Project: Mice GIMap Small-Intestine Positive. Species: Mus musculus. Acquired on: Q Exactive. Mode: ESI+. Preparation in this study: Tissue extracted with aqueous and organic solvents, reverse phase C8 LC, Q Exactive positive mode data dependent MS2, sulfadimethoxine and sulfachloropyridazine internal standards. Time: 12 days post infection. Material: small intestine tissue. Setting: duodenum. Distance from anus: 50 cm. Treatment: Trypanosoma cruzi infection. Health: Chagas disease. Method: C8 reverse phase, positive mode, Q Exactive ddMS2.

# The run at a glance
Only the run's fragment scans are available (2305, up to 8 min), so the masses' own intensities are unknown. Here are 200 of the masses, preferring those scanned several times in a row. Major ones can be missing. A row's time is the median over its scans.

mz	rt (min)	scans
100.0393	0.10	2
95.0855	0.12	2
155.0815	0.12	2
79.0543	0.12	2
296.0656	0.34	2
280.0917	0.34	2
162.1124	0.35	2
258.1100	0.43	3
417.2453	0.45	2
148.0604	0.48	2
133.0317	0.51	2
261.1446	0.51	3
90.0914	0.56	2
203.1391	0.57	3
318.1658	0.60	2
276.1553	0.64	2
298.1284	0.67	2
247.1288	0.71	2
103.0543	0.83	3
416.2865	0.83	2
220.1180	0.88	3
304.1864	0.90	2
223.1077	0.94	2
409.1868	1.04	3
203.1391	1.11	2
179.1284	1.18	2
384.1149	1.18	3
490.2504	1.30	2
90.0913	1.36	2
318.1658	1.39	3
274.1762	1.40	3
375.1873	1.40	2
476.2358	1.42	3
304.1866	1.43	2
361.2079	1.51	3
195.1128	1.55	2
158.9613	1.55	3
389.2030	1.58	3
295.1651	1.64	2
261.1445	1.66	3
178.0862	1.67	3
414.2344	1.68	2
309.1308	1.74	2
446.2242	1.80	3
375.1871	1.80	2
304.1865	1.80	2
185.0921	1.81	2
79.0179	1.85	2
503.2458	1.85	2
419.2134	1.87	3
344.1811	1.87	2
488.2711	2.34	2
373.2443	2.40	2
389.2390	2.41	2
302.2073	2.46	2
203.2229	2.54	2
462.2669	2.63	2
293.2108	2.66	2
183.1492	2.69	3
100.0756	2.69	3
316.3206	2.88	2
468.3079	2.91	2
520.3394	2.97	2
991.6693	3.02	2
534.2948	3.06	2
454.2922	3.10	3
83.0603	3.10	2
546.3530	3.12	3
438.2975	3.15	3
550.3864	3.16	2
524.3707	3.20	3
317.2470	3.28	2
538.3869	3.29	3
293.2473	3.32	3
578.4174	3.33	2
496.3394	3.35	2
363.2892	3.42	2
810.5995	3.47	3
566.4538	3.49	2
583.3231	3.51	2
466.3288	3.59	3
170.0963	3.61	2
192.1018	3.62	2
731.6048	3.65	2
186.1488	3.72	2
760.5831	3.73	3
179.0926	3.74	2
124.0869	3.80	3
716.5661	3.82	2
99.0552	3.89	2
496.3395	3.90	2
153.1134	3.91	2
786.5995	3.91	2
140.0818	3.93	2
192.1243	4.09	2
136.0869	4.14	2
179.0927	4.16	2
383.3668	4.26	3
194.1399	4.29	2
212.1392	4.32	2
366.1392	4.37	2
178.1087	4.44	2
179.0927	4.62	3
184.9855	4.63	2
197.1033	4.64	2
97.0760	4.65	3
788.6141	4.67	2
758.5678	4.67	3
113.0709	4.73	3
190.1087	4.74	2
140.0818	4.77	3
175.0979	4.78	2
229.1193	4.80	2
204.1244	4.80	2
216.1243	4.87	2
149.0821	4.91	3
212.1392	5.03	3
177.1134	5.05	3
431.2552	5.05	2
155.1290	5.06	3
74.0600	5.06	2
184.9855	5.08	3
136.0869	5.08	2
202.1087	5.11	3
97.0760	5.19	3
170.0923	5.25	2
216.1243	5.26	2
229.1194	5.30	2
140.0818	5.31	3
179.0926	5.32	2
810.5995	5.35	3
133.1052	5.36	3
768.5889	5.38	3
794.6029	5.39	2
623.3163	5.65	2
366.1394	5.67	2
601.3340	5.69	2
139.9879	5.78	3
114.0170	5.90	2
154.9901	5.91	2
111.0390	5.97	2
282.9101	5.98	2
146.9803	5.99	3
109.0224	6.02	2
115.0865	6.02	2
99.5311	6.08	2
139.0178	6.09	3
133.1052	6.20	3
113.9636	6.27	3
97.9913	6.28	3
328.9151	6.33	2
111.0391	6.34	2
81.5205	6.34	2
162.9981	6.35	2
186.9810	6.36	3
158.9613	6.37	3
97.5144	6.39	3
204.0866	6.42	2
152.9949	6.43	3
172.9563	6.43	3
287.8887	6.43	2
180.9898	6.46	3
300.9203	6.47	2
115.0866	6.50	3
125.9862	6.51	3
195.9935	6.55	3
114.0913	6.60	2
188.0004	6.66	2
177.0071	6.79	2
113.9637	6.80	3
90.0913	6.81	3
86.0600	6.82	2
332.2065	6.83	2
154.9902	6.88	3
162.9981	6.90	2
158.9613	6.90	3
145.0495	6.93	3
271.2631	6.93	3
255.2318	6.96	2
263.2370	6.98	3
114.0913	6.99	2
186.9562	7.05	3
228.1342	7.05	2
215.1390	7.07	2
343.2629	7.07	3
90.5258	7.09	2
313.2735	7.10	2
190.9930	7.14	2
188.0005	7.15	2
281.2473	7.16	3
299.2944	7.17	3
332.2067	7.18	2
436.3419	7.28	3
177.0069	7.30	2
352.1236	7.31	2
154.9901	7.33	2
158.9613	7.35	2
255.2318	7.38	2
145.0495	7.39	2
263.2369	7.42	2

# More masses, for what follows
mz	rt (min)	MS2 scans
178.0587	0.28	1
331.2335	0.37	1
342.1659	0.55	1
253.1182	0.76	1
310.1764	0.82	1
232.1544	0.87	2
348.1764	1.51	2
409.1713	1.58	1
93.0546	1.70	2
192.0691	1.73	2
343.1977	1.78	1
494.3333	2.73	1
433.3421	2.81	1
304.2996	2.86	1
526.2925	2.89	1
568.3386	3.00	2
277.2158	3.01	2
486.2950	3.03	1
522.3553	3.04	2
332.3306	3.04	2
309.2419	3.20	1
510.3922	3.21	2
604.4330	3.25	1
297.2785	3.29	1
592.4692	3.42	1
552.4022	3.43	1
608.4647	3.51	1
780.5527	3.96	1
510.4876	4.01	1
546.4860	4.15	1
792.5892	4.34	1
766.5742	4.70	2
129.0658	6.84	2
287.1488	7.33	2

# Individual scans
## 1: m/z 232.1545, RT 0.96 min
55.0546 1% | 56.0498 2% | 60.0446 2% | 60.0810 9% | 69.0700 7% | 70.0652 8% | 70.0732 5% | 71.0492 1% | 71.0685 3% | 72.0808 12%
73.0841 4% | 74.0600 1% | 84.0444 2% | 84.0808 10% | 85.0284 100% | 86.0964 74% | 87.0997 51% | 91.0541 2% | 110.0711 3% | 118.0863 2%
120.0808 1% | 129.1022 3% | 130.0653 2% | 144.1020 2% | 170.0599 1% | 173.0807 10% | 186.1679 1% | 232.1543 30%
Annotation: Lipid: CAR 4:0 (C11H21NO4, [M+H]+). The spectrum gives chain length, not branching or attachment site.
Peak assignments: 60.0810 C3H10N+; 69.0700 C5H9+; 70.0652 C4H8N+; 72.0808 C4H10N+; 84.0808 C5H10N+; 85.0284 C4H5O2+; 86.0964 C5H12N+; 173.0807 C8H13O4+; 232.1543 C11H22NO4+ (precursor)

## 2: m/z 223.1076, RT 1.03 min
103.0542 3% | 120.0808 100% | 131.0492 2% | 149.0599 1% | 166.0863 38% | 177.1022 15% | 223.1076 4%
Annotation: [M+H]+ of Glycyl-L-phenylalanine (C11H14N2O3); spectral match. NCC(=O)NC(Cc1ccccc1)C(=O)O.
Peak assignments: 103.0542 C8H7+; 120.0808 C8H10N+ phenylalanine immonium; 131.0492 C9H7O+; 149.0599 C9H9O2+; 166.0863 C9H12NO2+; 177.1022 C10H13N2O+; 223.1076 C11H15N2O3+ (precursor)

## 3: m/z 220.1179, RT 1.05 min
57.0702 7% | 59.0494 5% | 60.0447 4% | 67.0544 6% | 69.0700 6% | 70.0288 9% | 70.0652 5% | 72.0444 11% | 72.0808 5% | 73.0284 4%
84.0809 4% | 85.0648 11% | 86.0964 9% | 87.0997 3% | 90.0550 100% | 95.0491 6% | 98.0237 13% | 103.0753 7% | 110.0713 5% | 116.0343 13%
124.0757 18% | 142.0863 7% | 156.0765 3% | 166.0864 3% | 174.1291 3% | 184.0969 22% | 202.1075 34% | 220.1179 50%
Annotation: C9H17NO5, seen as [M+H]+. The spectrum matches pantothenic acid, CC(C)(CO)C(O)C(=O)NCCC(=O)O (MSI level 2).
Peak assignments: 57.0702 C4H9+; 59.0494 C3H7O+; 67.0544 C5H7+; 69.0700 C5H9+; 70.0288 C3H4NO+; 72.0444 C3H6NO+; 73.0284 C3H5O2+; 85.0648 C5H9O+; 86.0964 C5H12N+; 90.0550 C3H8NO2+; 95.0491 C6H7O+; 98.0237 C4H4NO2+; 103.0753 C5H11O2+; 116.0343 C4H6NO3+; 124.0757 C7H10NO+; 142.0863 C7H12NO2+; 166.0864 C9H12NO2+; 184.0969 C9H14NO3+; 202.1075 C9H16NO4+; 220.1179 C9H18NO5+ (precursor)

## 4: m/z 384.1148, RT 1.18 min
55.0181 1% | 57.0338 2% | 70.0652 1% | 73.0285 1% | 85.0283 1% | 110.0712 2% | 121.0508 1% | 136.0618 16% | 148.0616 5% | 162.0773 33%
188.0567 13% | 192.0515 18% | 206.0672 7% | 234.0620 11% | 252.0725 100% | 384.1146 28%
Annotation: S-N6-succinyladenosine, C14H17N5O8, [M+H]+, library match (level 2). SMILES O=C(O)CC(Nc1ncnc2c1ncn2C1OC(CO)C(O)C1O)C(=O)O.
Peak assignments: 121.0508 C5H5N4+; 136.0618 C5H6N5+ protonated adenine; 148.0616 C6H6N5+; 162.0773 C7H8N5+; 188.0567 C8H6N5O+; 192.0515 C7H6N5O2+; 206.0672 C8H8N5O2+; 234.0620 C9H8N5O3+; 252.0725 C9H10N5O4+; 384.1146 C14H18N5O8+ (precursor)

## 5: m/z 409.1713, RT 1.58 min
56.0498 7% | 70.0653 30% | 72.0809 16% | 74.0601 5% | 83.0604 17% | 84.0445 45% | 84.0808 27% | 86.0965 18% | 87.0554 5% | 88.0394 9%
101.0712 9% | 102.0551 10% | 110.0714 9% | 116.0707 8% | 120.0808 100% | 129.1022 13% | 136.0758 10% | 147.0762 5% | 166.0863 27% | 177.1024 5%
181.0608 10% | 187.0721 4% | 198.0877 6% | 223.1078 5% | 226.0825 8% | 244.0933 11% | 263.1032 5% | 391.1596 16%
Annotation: [M+H]+ of C18H24N4O7; a weak lead is Gln-Asp-Phe, NC(=O)CCC(N)C(=O)NC(CC(=O)O)C(=O)NC(Cc1ccccc1)C(=O)O or something close to it. Estimated probability 0.69.
Peak assignments: 56.0498 C3H6N+; 70.0653 C4H8N+; 72.0809 C4H10N+; 74.0601 C3H8NO+; 83.0604 C4H7N2+; 84.0445 C4H6NO+; 84.0808 C5H10N+; 86.0965 C5H12N+; 87.0554 C3H7N2O+; 88.0394 C3H6NO2+; 101.0712 C4H9N2O+; 102.0551 C4H8NO2+; 110.0714 C5H8N3+; 116.0707 C5H10NO2+; 120.0808 C8H10N+; 129.1022 C6H13N2O+; 136.0758 C8H10NO+; 147.0762 C5H11N2O3+; 166.0863 C9H12NO2+; 177.1024 C10H13N2O+; 181.0608 C8H9N2O3+; 187.0721 C7H11N2O4+; 198.0877 C8H12N3O3+; 223.1078 C11H15N2O3+; 226.0825 C9H12N3O4+; 244.0933 C9H14N3O5+; 263.1032 C13H15N2O4+

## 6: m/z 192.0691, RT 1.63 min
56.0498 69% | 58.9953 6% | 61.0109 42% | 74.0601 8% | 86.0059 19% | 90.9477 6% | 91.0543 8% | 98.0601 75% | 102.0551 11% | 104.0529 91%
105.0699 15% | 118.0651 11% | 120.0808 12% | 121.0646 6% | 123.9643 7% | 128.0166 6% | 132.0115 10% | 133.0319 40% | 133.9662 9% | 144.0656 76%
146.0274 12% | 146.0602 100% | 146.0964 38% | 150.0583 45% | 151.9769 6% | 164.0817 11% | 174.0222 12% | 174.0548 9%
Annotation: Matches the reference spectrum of N-acetyl-dl-methionine. Formula C7H13NO3S, ion [M+H]+, structure CSCCC(NC(C)=O)C(=O)O.
Peak assignments: 56.0498 C3H6N+; 58.9953 C2H3S+; 61.0109 C2H5S+; 74.0601 C3H8NO+; 86.0059 C3H4NS+; 98.0601 C5H8NO+; 102.0551 C4H8NO2+; 104.0529 C4H10NS+; 128.0166 C5H6NOS+; 132.0115 C4H6NO2S+; 133.0319 C5H9O2S+; 144.0656 C6H10NO3+; 146.0274 C5H8NO2S+; 150.0583 C5H12NO2S+

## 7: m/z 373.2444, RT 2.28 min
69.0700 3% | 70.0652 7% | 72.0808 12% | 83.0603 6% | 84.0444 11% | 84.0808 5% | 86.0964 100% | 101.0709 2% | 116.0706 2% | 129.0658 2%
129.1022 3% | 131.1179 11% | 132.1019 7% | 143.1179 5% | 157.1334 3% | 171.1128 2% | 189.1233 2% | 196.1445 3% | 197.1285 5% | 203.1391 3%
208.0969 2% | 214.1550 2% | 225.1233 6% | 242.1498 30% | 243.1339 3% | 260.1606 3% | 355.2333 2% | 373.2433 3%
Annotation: [M+H]+ of C17H32N4O5; a weak lead is Gln-Leu-Ile, CCC(C)C(NC(=O)C(CC(C)C)NC(=O)C(N)CCC(N)=O)C(=O)O or something close to it. Estimated probability 0.51. Class: Carboxylic acids and derivatives.
Peak assignments: 70.0652 C4H8N+; 72.0808 C4H10N+; 83.0603 C4H7N2+; 84.0444 C4H6NO+; 84.0808 C5H10N+; 86.0964 C5H12N+; 131.1179 C6H15N2O+; 132.1019 C6H14NO2+; 143.1179 C7H15N2O+; 197.1285 C10H17N2O2+; 225.1233 C11H17N2O3+; 242.1498 C11H20N3O3+; 373.2433 C17H33N4O5+ (precursor)

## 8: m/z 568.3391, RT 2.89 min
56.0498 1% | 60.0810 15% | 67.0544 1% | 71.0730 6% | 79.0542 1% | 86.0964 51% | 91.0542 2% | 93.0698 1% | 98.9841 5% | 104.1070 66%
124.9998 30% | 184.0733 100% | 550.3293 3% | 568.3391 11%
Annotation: [M+H]+ of LPC 22:6, C30H50NO7P (rule-based lipid annotation).
Peak assignments: 60.0810 C3H10N+; 86.0964 C5H12N+; 98.9841 H4O4P+; 104.1070 C5H14NO+; 124.9998 C2H6O4P+; 184.0733 C5H15NO4P+; 568.3391 C30H51NO7P+ (precursor)

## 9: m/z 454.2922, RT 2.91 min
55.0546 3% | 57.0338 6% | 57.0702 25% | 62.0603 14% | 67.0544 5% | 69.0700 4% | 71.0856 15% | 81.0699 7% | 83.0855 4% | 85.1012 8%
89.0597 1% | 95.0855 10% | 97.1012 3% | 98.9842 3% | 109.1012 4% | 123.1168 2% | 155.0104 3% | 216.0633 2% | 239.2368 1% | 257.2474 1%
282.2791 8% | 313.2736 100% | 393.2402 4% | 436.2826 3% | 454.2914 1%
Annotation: Lipid: LPE 16:0 (C21H44NO7P, [M+H]+).
Peak assignments: 57.0338 C3H5O+; 57.0702 C4H9+; 62.0603 C2H8NO+; 67.0544 C5H7+; 69.0700 C5H9+; 71.0856 C5H11+; 81.0699 C6H9+; 83.0855 C6H11+; 85.1012 C6H13+; 95.0855 C7H11+; 109.1012 C8H13+; 282.2791 C18H36NO+; 313.2736 C19H37O3+; 454.2914 C21H45NO7P+ (precursor)

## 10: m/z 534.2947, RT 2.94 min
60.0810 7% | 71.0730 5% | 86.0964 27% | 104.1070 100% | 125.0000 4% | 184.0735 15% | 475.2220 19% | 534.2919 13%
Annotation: Likely the lipid LPC 16:0 (C24H50NO7P, [M+K]+). Estimated probability 0.82.
Peak assignments: 60.0810 C3H10N+; 86.0964 C5H12N+; 104.1070 C5H14NO+; 475.2220 C21H41KO7P+; 534.2919 C24H50KNO7P+ (precursor)

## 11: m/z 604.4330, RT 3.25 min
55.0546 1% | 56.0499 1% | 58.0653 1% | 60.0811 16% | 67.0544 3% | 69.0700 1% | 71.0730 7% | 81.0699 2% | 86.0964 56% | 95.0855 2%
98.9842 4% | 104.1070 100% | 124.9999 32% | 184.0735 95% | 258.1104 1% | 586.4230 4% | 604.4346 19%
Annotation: Lipid: LPC 24:2 (C32H62NO7P, [M+H]+).
Peak assignments: 60.0811 C3H10N+; 86.0964 C5H12N+; 98.9842 H4O4P+; 104.1070 C5H14NO+; 124.9999 C2H6O4P+; 184.0735 C5H15NO4P+; 586.4230 C32H61NO6P+; 604.4346 C32H63NO7P+ (precursor)

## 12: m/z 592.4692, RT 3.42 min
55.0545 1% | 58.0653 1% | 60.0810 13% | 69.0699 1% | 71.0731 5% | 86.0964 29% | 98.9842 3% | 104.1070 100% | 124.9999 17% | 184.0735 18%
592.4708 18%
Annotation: Lipid LPC O-24:1 (C32H66NO6P, [M+H]+); chains and positions are not fixed. Estimated probability 0.95.
Peak assignments: 60.0810 C3H10N+; 86.0964 C5H12N+; 104.1070 C5H14NO+; 124.9999 C2H6O4P+; 184.0735 C5H15NO4P+; 592.4708 C32H67NO6P+ (precursor)

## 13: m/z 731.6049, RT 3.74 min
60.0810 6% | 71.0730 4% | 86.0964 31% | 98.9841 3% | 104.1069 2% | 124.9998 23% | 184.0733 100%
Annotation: sphingomyelin; SM 36:1;O2; C41H83N2O6P; [M+H]+.
Peak assignments: 60.0810 C3H10N+; 86.0964 C5H12N+; 124.9998 C2H6O4P+; 184.0733 C5H15NO4P+

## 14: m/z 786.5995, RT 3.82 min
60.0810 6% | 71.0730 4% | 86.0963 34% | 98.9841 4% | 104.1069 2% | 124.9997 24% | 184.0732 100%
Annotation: Fragments are those of a phosphatidylcholine. Mass fits PC 36:2, C44H84NO8P, as [M+H]+. Sum composition; the individual chains are not resolved.
Peak assignments: 60.0810 C3H10N+; 86.0963 C5H12N+; 124.9997 C2H6O4P+; 184.0732 C5H15NO4P+

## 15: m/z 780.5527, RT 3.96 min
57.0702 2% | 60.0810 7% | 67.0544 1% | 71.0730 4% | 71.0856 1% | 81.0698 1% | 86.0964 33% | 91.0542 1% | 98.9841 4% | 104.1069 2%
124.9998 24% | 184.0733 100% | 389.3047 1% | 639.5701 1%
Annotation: [M+H]+ of PC 36:5, C44H78NO8P (rule-based lipid annotation). Only the total of carbons and double bonds is known.
Peak assignments: 60.0810 C3H10N+; 86.0964 C5H12N+; 98.9841 H4O4P+; 124.9998 C2H6O4P+; 184.0733 C5H15NO4P+

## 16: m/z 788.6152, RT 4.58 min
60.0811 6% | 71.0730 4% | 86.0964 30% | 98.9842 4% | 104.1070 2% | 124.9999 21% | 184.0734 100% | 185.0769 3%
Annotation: Lipid: PC 36:1 (C44H86NO8P, [M+H]+).
Peak assignments: 60.0811 C3H10N+; 86.0964 C5H12N+; 124.9999 C2H6O4P+; 184.0734 C5H15NO4P+

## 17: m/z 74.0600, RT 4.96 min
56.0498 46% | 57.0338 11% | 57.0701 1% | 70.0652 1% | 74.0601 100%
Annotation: Tentatively Aminoacetone, CC(=O)CN (C3H7NO, [M+H]+). Estimated probability 0.52.
Possible structures for C3H7NO [M+H]+ (probability): Aminoacetone, CC(=O)CN 0.52; none of these 0.48
Peak assignments: 56.0498 C3H6N+; 57.0338 C3H5O+; 74.0601 C3H8NO+ (precursor)

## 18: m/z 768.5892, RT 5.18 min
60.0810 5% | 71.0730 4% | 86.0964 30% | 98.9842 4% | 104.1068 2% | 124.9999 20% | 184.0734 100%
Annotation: Lipid: PC O-36:4 (C44H82NO7P, [M+H]+).
Peak assignments: 60.0810 C3H10N+; 86.0964 C5H12N+; 124.9999 C2H6O4P+; 184.0734 C5H15NO4P+

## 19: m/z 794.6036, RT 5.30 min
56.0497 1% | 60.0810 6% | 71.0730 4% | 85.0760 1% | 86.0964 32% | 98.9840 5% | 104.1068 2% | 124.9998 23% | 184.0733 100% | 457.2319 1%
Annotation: Level 3: PC O-38:5 | C46H84NO7P | [M+H]+.
Peak assignments: 60.0810 C3H10N+; 86.0964 C5H12N+; 98.9840 H4O4P+; 124.9998 C2H6O4P+; 184.0733 C5H15NO4P+

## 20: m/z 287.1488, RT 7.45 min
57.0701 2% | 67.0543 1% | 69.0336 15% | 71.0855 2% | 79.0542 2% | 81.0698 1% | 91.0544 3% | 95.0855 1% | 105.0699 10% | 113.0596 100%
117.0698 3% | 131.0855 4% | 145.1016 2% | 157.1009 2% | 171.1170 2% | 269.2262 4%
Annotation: [M+H]+ of C14H22O6; a weak lead is C=C(C)C(=O)OCCOCCOCCOC(=O)C(=C)C or something close to it. Estimated probability 0.51.
Possible structures for C14H22O6 [M+H]+ (probability): C=C(C)C(=O)OCCOCCOCCOC(=O)C(=C)C 0.42; none of these 0.58
Peak assignments: 69.0336 C4H5O+; 105.0699 C8H9+; 113.0596 C6H9O2+

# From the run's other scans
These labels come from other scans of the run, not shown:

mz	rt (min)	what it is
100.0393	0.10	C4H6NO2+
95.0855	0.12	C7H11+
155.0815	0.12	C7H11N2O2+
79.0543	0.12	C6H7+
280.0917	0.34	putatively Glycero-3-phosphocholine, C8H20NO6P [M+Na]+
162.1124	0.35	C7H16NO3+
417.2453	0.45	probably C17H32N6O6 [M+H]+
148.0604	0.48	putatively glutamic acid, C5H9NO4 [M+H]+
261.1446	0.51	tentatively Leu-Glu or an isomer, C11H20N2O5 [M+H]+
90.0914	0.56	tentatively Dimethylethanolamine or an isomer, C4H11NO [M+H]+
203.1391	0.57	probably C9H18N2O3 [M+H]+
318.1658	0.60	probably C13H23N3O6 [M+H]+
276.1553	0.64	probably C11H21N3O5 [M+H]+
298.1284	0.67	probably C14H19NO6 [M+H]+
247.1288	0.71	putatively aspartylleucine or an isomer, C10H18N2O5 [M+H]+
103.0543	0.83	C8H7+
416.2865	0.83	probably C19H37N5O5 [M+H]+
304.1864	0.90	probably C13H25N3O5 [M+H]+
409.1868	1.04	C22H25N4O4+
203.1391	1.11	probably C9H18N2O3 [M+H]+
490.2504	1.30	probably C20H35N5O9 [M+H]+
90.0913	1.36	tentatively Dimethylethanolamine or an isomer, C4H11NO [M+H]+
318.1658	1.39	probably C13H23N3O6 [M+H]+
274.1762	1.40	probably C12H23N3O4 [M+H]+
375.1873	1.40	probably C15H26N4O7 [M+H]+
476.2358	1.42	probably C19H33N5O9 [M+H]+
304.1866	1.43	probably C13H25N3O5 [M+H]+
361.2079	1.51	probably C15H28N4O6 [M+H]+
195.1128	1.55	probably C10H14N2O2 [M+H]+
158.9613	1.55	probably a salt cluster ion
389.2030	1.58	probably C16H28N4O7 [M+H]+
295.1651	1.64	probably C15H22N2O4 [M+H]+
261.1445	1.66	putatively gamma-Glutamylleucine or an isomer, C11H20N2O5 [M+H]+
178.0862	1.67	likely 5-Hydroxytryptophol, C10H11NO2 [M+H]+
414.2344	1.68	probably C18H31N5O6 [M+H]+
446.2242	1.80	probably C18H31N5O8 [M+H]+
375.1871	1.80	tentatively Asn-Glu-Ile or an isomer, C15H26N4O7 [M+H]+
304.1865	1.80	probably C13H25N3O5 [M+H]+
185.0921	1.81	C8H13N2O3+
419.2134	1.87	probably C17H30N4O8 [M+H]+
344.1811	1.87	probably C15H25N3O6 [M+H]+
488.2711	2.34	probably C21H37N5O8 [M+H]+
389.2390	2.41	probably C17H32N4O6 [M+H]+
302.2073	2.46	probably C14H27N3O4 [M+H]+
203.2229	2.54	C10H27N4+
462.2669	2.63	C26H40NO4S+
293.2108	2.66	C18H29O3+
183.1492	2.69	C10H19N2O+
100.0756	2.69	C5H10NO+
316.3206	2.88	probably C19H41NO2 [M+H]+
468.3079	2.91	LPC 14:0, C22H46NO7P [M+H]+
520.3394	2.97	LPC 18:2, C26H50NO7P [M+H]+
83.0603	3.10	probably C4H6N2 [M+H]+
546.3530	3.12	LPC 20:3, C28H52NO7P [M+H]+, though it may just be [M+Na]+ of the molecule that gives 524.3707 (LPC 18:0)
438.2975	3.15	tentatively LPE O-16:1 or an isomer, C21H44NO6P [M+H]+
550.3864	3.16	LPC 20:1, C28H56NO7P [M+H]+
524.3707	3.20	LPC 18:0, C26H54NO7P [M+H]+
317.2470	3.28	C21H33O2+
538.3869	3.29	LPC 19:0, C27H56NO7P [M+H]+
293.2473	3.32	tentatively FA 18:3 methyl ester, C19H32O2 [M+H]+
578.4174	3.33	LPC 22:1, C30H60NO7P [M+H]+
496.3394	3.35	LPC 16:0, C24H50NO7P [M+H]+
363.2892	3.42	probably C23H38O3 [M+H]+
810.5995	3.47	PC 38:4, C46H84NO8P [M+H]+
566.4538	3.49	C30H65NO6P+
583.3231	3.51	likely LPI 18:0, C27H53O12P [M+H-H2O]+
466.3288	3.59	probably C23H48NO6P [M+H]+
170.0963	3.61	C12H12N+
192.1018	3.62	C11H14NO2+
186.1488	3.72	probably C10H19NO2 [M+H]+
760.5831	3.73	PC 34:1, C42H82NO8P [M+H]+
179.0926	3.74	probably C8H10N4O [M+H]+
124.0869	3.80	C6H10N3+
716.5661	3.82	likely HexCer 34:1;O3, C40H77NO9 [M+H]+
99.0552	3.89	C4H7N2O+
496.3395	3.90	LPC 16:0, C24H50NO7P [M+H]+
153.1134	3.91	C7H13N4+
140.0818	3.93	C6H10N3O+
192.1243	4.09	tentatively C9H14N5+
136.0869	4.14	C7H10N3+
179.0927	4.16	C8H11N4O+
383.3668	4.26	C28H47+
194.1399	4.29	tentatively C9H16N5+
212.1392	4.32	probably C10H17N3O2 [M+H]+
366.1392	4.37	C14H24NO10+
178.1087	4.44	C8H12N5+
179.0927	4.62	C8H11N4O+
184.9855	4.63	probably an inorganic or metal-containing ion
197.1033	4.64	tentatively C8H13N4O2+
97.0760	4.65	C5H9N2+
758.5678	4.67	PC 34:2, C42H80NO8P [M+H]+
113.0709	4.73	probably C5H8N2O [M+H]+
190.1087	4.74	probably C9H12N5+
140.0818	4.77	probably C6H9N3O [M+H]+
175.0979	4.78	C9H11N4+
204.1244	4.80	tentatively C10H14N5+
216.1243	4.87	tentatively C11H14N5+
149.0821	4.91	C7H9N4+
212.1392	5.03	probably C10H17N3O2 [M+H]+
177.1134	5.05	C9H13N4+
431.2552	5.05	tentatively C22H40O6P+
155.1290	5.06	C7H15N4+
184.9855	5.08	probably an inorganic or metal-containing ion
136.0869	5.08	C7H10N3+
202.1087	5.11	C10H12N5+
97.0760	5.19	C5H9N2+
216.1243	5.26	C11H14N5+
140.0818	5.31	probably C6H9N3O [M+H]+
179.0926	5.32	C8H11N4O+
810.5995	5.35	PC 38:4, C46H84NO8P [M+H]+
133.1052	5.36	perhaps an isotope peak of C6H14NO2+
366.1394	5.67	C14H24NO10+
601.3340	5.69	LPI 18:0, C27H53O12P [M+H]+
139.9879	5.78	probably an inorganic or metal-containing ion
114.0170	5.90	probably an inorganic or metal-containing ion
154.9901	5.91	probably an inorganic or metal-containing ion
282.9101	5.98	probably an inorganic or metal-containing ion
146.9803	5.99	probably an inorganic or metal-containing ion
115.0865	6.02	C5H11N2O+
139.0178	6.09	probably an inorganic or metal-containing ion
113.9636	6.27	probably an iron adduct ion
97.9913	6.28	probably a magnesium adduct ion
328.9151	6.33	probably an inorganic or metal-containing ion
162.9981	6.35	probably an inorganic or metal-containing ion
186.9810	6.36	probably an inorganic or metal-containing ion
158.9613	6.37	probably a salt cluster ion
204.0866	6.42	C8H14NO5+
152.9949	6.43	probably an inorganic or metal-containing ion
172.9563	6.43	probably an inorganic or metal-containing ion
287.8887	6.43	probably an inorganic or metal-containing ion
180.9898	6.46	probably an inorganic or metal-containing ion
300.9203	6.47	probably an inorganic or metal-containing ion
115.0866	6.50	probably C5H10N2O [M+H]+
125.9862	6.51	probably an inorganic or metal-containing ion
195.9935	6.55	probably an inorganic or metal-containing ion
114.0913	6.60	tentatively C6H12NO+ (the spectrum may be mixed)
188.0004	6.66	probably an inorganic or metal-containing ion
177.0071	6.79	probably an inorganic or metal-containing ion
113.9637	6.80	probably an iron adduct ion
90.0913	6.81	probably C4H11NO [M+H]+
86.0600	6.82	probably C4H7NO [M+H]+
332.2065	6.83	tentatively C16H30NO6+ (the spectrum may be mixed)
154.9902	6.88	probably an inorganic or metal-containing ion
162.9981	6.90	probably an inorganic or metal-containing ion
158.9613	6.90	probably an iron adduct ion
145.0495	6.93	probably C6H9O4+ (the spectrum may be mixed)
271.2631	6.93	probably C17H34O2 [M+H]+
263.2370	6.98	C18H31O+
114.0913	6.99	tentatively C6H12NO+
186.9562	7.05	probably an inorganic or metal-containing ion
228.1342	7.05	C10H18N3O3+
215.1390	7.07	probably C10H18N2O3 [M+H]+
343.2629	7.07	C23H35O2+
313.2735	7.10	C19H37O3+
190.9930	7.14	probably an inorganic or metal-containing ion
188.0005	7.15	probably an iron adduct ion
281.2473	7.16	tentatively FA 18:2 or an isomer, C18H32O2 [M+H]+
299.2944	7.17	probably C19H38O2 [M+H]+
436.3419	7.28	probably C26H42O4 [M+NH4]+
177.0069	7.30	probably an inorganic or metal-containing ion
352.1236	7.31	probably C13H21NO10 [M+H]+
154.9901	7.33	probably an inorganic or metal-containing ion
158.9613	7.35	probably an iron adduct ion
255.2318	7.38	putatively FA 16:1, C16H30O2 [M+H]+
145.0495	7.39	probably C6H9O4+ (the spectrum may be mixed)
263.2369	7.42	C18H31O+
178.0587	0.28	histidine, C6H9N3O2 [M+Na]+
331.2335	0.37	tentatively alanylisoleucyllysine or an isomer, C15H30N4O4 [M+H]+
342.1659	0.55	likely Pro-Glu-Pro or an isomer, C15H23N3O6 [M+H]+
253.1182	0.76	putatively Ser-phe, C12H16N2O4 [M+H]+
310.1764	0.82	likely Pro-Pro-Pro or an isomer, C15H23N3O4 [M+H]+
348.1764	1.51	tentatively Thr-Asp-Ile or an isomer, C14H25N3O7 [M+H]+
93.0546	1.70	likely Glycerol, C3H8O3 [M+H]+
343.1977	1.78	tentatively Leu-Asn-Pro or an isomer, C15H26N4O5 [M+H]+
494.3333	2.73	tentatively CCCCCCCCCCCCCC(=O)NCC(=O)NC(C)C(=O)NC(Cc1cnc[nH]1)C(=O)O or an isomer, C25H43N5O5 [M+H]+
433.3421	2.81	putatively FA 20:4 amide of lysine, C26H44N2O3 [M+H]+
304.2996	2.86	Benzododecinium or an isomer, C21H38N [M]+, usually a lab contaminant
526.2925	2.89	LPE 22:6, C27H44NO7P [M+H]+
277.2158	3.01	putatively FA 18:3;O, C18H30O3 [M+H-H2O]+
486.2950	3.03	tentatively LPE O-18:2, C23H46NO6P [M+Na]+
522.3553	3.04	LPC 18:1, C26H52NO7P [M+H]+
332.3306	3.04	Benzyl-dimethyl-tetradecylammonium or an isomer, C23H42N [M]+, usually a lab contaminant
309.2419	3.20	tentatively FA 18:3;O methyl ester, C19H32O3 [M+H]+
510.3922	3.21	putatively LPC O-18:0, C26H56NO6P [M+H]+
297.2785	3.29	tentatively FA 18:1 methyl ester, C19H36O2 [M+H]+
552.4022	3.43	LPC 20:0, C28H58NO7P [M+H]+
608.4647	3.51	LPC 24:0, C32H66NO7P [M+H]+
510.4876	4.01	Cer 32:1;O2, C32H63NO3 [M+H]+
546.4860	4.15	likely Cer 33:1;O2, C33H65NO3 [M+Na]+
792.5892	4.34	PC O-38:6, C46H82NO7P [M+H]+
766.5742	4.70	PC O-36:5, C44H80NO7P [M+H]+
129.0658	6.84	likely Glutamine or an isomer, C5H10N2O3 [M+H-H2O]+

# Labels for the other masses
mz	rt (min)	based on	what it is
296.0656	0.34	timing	probably [M+K]+ of the molecule that gives 280.0917 (putatively Glycero-3-phosphocholine)
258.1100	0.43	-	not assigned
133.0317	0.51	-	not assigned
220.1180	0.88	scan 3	putatively pantothenic acid, C9H17NO5 [M+H]+
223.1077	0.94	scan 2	putatively Glycyl-L-phenylalanine, C11H14N2O3 [M+H]+
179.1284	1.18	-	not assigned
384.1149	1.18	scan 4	putatively S-N6-succinyladenosine, C14H17N5O8 [M+H]+
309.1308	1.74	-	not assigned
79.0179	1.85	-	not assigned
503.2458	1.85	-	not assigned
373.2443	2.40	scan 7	tentatively Gln-Leu-Ile or an isomer, C17H32N4O5 [M+H]+
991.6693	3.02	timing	probably [2M+H]+ of the molecule that gives 534.2948 (likely LPC 16:0)
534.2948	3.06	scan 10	likely LPC 16:0, C24H50NO7P [M+K]+
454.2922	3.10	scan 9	LPE 16:0, C21H44NO7P [M+H]+
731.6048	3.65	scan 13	SM 36:1;O2, C41H83N2O6P [M+H]+
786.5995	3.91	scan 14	PC 36:2, C44H84NO8P [M+H]+
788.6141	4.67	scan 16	PC 36:1, C44H86NO8P [M+H]+
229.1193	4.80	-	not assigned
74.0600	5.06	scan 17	tentatively Aminoacetone, C3H7NO [M+H]+
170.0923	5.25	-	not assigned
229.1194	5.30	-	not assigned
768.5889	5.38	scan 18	PC O-36:4, C44H82NO7P [M+H]+
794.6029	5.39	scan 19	PC O-38:5, C46H84NO7P [M+H]+
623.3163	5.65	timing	probably [M+Na]+ of the molecule that gives 601.3340 (LPI 18:0)
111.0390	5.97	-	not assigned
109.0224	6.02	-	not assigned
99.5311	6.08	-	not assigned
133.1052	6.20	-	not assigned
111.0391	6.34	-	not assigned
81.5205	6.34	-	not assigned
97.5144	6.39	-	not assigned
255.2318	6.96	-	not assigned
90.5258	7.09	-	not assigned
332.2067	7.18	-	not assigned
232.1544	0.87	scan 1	CAR 4:0, C11H21NO4 [M+H]+
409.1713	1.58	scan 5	tentatively Gln-Asp-Phe or an isomer, C18H24N4O7 [M+H]+
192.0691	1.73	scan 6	putatively N-acetyl-dl-methionine, C7H13NO3S [M+H]+
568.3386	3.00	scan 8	LPC 22:6, C30H50NO7P [M+H]+
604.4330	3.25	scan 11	LPC 24:2, C32H62NO7P [M+H]+
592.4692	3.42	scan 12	LPC O-24:1, C32H66NO6P [M+H]+
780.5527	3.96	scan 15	PC 36:5, C44H78NO8P [M+H]+
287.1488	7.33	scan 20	tentatively C=C(C)C(=O)OCCOCCOCCOC(=O)C(=C)C or an isomer, C14H22O6 [M+H]+, usually a lab contaminant

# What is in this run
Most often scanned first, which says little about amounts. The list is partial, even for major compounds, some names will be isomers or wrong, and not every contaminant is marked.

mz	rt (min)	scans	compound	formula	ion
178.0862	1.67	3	likely 5-Hydroxytryptophol	C10H11NO2	[M+H]+
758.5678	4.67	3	PC 34:2	C42H80NO8P	[M+H]+
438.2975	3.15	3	tentatively LPE O-16:1 or an isomer	C21H44NO6P	[M+H]+
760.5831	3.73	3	PC 34:1	C42H82NO8P	[M+H]+
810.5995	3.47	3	PC 38:4	C46H84NO8P	[M+H]+
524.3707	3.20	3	LPC 18:0	C26H54NO7P	[M+H]+
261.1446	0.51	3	tentatively Leu-Glu or an isomer	C11H20N2O5	[M+H]+
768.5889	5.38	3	PC O-36:4	C44H82NO7P	[M+H]+
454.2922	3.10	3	LPE 16:0	C21H44NO7P	[M+H]+
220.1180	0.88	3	putatively pantothenic acid	C9H17NO5	[M+H]+
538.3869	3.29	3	LPC 19:0	C27H56NO7P	[M+H]+
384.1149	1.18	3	putatively S-N6-succinyladenosine	C14H17N5O8	[M+H]+
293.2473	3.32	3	tentatively FA 18:3 methyl ester	C19H32O2	[M+H]+
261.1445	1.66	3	putatively gamma-Glutamylleucine or an isomer	C11H20N2O5	[M+H]+
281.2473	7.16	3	tentatively FA 18:2 or an isomer	C18H32O2	[M+H]+
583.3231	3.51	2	likely LPI 18:0	C27H53O12P	[M+H-H2O]+
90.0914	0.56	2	tentatively Dimethylethanolamine or an isomer	C4H11NO	[M+H]+
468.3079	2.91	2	LPC 14:0	C22H46NO7P	[M+H]+
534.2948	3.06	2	likely LPC 16:0	C24H50NO7P	[M+K]+
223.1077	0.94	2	putatively Glycyl-L-phenylalanine	C11H14N2O3	[M+H]+
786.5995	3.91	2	PC 36:2	C44H84NO8P	[M+H]+
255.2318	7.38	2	putatively FA 16:1	C16H30O2	[M+H]+
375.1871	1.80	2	tentatively Asn-Glu-Ile or an isomer	C15H26N4O7	[M+H]+
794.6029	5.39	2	PC O-38:5	C46H84NO7P	[M+H]+
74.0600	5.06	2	tentatively Aminoacetone	C3H7NO	[M+H]+
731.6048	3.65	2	SM 36:1;O2	C41H83N2O6P	[M+H]+
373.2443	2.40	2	tentatively Gln-Leu-Ile or an isomer	C17H32N4O5	[M+H]+
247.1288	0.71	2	putatively aspartylleucine or an isomer	C10H18N2O5	[M+H]+
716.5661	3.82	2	likely HexCer 34:1;O3	C40H77NO9	[M+H]+
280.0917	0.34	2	putatively Glycero-3-phosphocholine	C8H20NO6P	[M+Na]+
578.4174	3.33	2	LPC 22:1	C30H60NO7P	[M+H]+
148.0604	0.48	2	putatively glutamic acid	C5H9NO4	[M+H]+
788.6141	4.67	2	PC 36:1	C44H86NO8P	[M+H]+
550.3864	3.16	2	LPC 20:1	C28H56NO7P	[M+H]+
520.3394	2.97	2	LPC 18:2	C26H50NO7P	[M+H]+
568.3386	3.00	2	LPC 22:6	C30H50NO7P	[M+H]+
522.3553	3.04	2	LPC 18:1	C26H52NO7P	[M+H]+
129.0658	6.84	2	likely Glutamine or an isomer	C5H10N2O3	[M+H-H2O]+
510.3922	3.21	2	putatively LPC O-18:0	C26H56NO6P	[M+H]+
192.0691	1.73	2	putatively N-acetyl-dl-methionine	C7H13NO3S	[M+H]+
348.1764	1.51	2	tentatively Thr-Asp-Ile or an isomer	C14H25N3O7	[M+H]+
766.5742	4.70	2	PC O-36:5	C44H80NO7P	[M+H]+
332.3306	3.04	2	Benzyl-dimethyl-tetradecylammonium or an isomer, usually a lab contaminant	C23H42N	[M]+
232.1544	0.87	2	CAR 4:0	C11H21NO4	[M+H]+
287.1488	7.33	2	tentatively C=C(C)C(=O)OCCOCCOCCOC(=O)C(=C)C or an isomer, usually a lab contaminant	C14H22O6	[M+H]+
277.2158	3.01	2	putatively FA 18:3;O	C18H30O3	[M+H-H2O]+
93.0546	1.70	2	likely Glycerol	C3H8O3	[M+H]+
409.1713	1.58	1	tentatively Gln-Asp-Phe or an isomer	C18H24N4O7	[M+H]+
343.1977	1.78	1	tentatively Leu-Asn-Pro or an isomer	C15H26N4O5	[M+H]+
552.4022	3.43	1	LPC 20:0	C28H58NO7P	[M+H]+
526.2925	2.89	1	LPE 22:6	C27H44NO7P	[M+H]+
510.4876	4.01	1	Cer 32:1;O2	C32H63NO3	[M+H]+
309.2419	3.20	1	tentatively FA 18:3;O methyl ester	C19H32O3	[M+H]+
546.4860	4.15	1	likely Cer 33:1;O2	C33H65NO3	[M+Na]+
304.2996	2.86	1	Benzododecinium or an isomer, usually a lab contaminant	C21H38N	[M]+
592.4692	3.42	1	LPC O-24:1	C32H66NO6P	[M+H]+
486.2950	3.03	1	tentatively LPE O-18:2	C23H46NO6P	[M+Na]+
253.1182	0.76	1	putatively Ser-phe	C12H16N2O4	[M+H]+
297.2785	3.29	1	tentatively FA 18:1 methyl ester	C19H36O2	[M+H]+
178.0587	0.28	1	histidine	C6H9N3O2	[M+Na]+
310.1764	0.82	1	likely Pro-Pro-Pro or an isomer	C15H23N3O4	[M+H]+
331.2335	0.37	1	tentatively alanylisoleucyllysine or an isomer	C15H30N4O4	[M+H]+
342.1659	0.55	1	likely Pro-Glu-Pro or an isomer	C15H23N3O6	[M+H]+
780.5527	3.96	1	PC 36:5	C44H78NO8P	[M+H]+
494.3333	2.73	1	tentatively CCCCCCCCCCCCCC(=O)NCC(=O)NC(C)C(=O)NC(Cc1cnc[nH]1)C(=O)O or an isomer	C25H43N5O5	[M+H]+
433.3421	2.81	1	putatively FA 20:4 amide of lysine	C26H44N2O3	[M+H]+
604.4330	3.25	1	LPC 24:2	C32H62NO7P	[M+H]+
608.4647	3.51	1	LPC 24:0	C32H66NO7P	[M+H]+
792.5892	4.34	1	PC O-38:6	C46H82NO7P	[M+H]+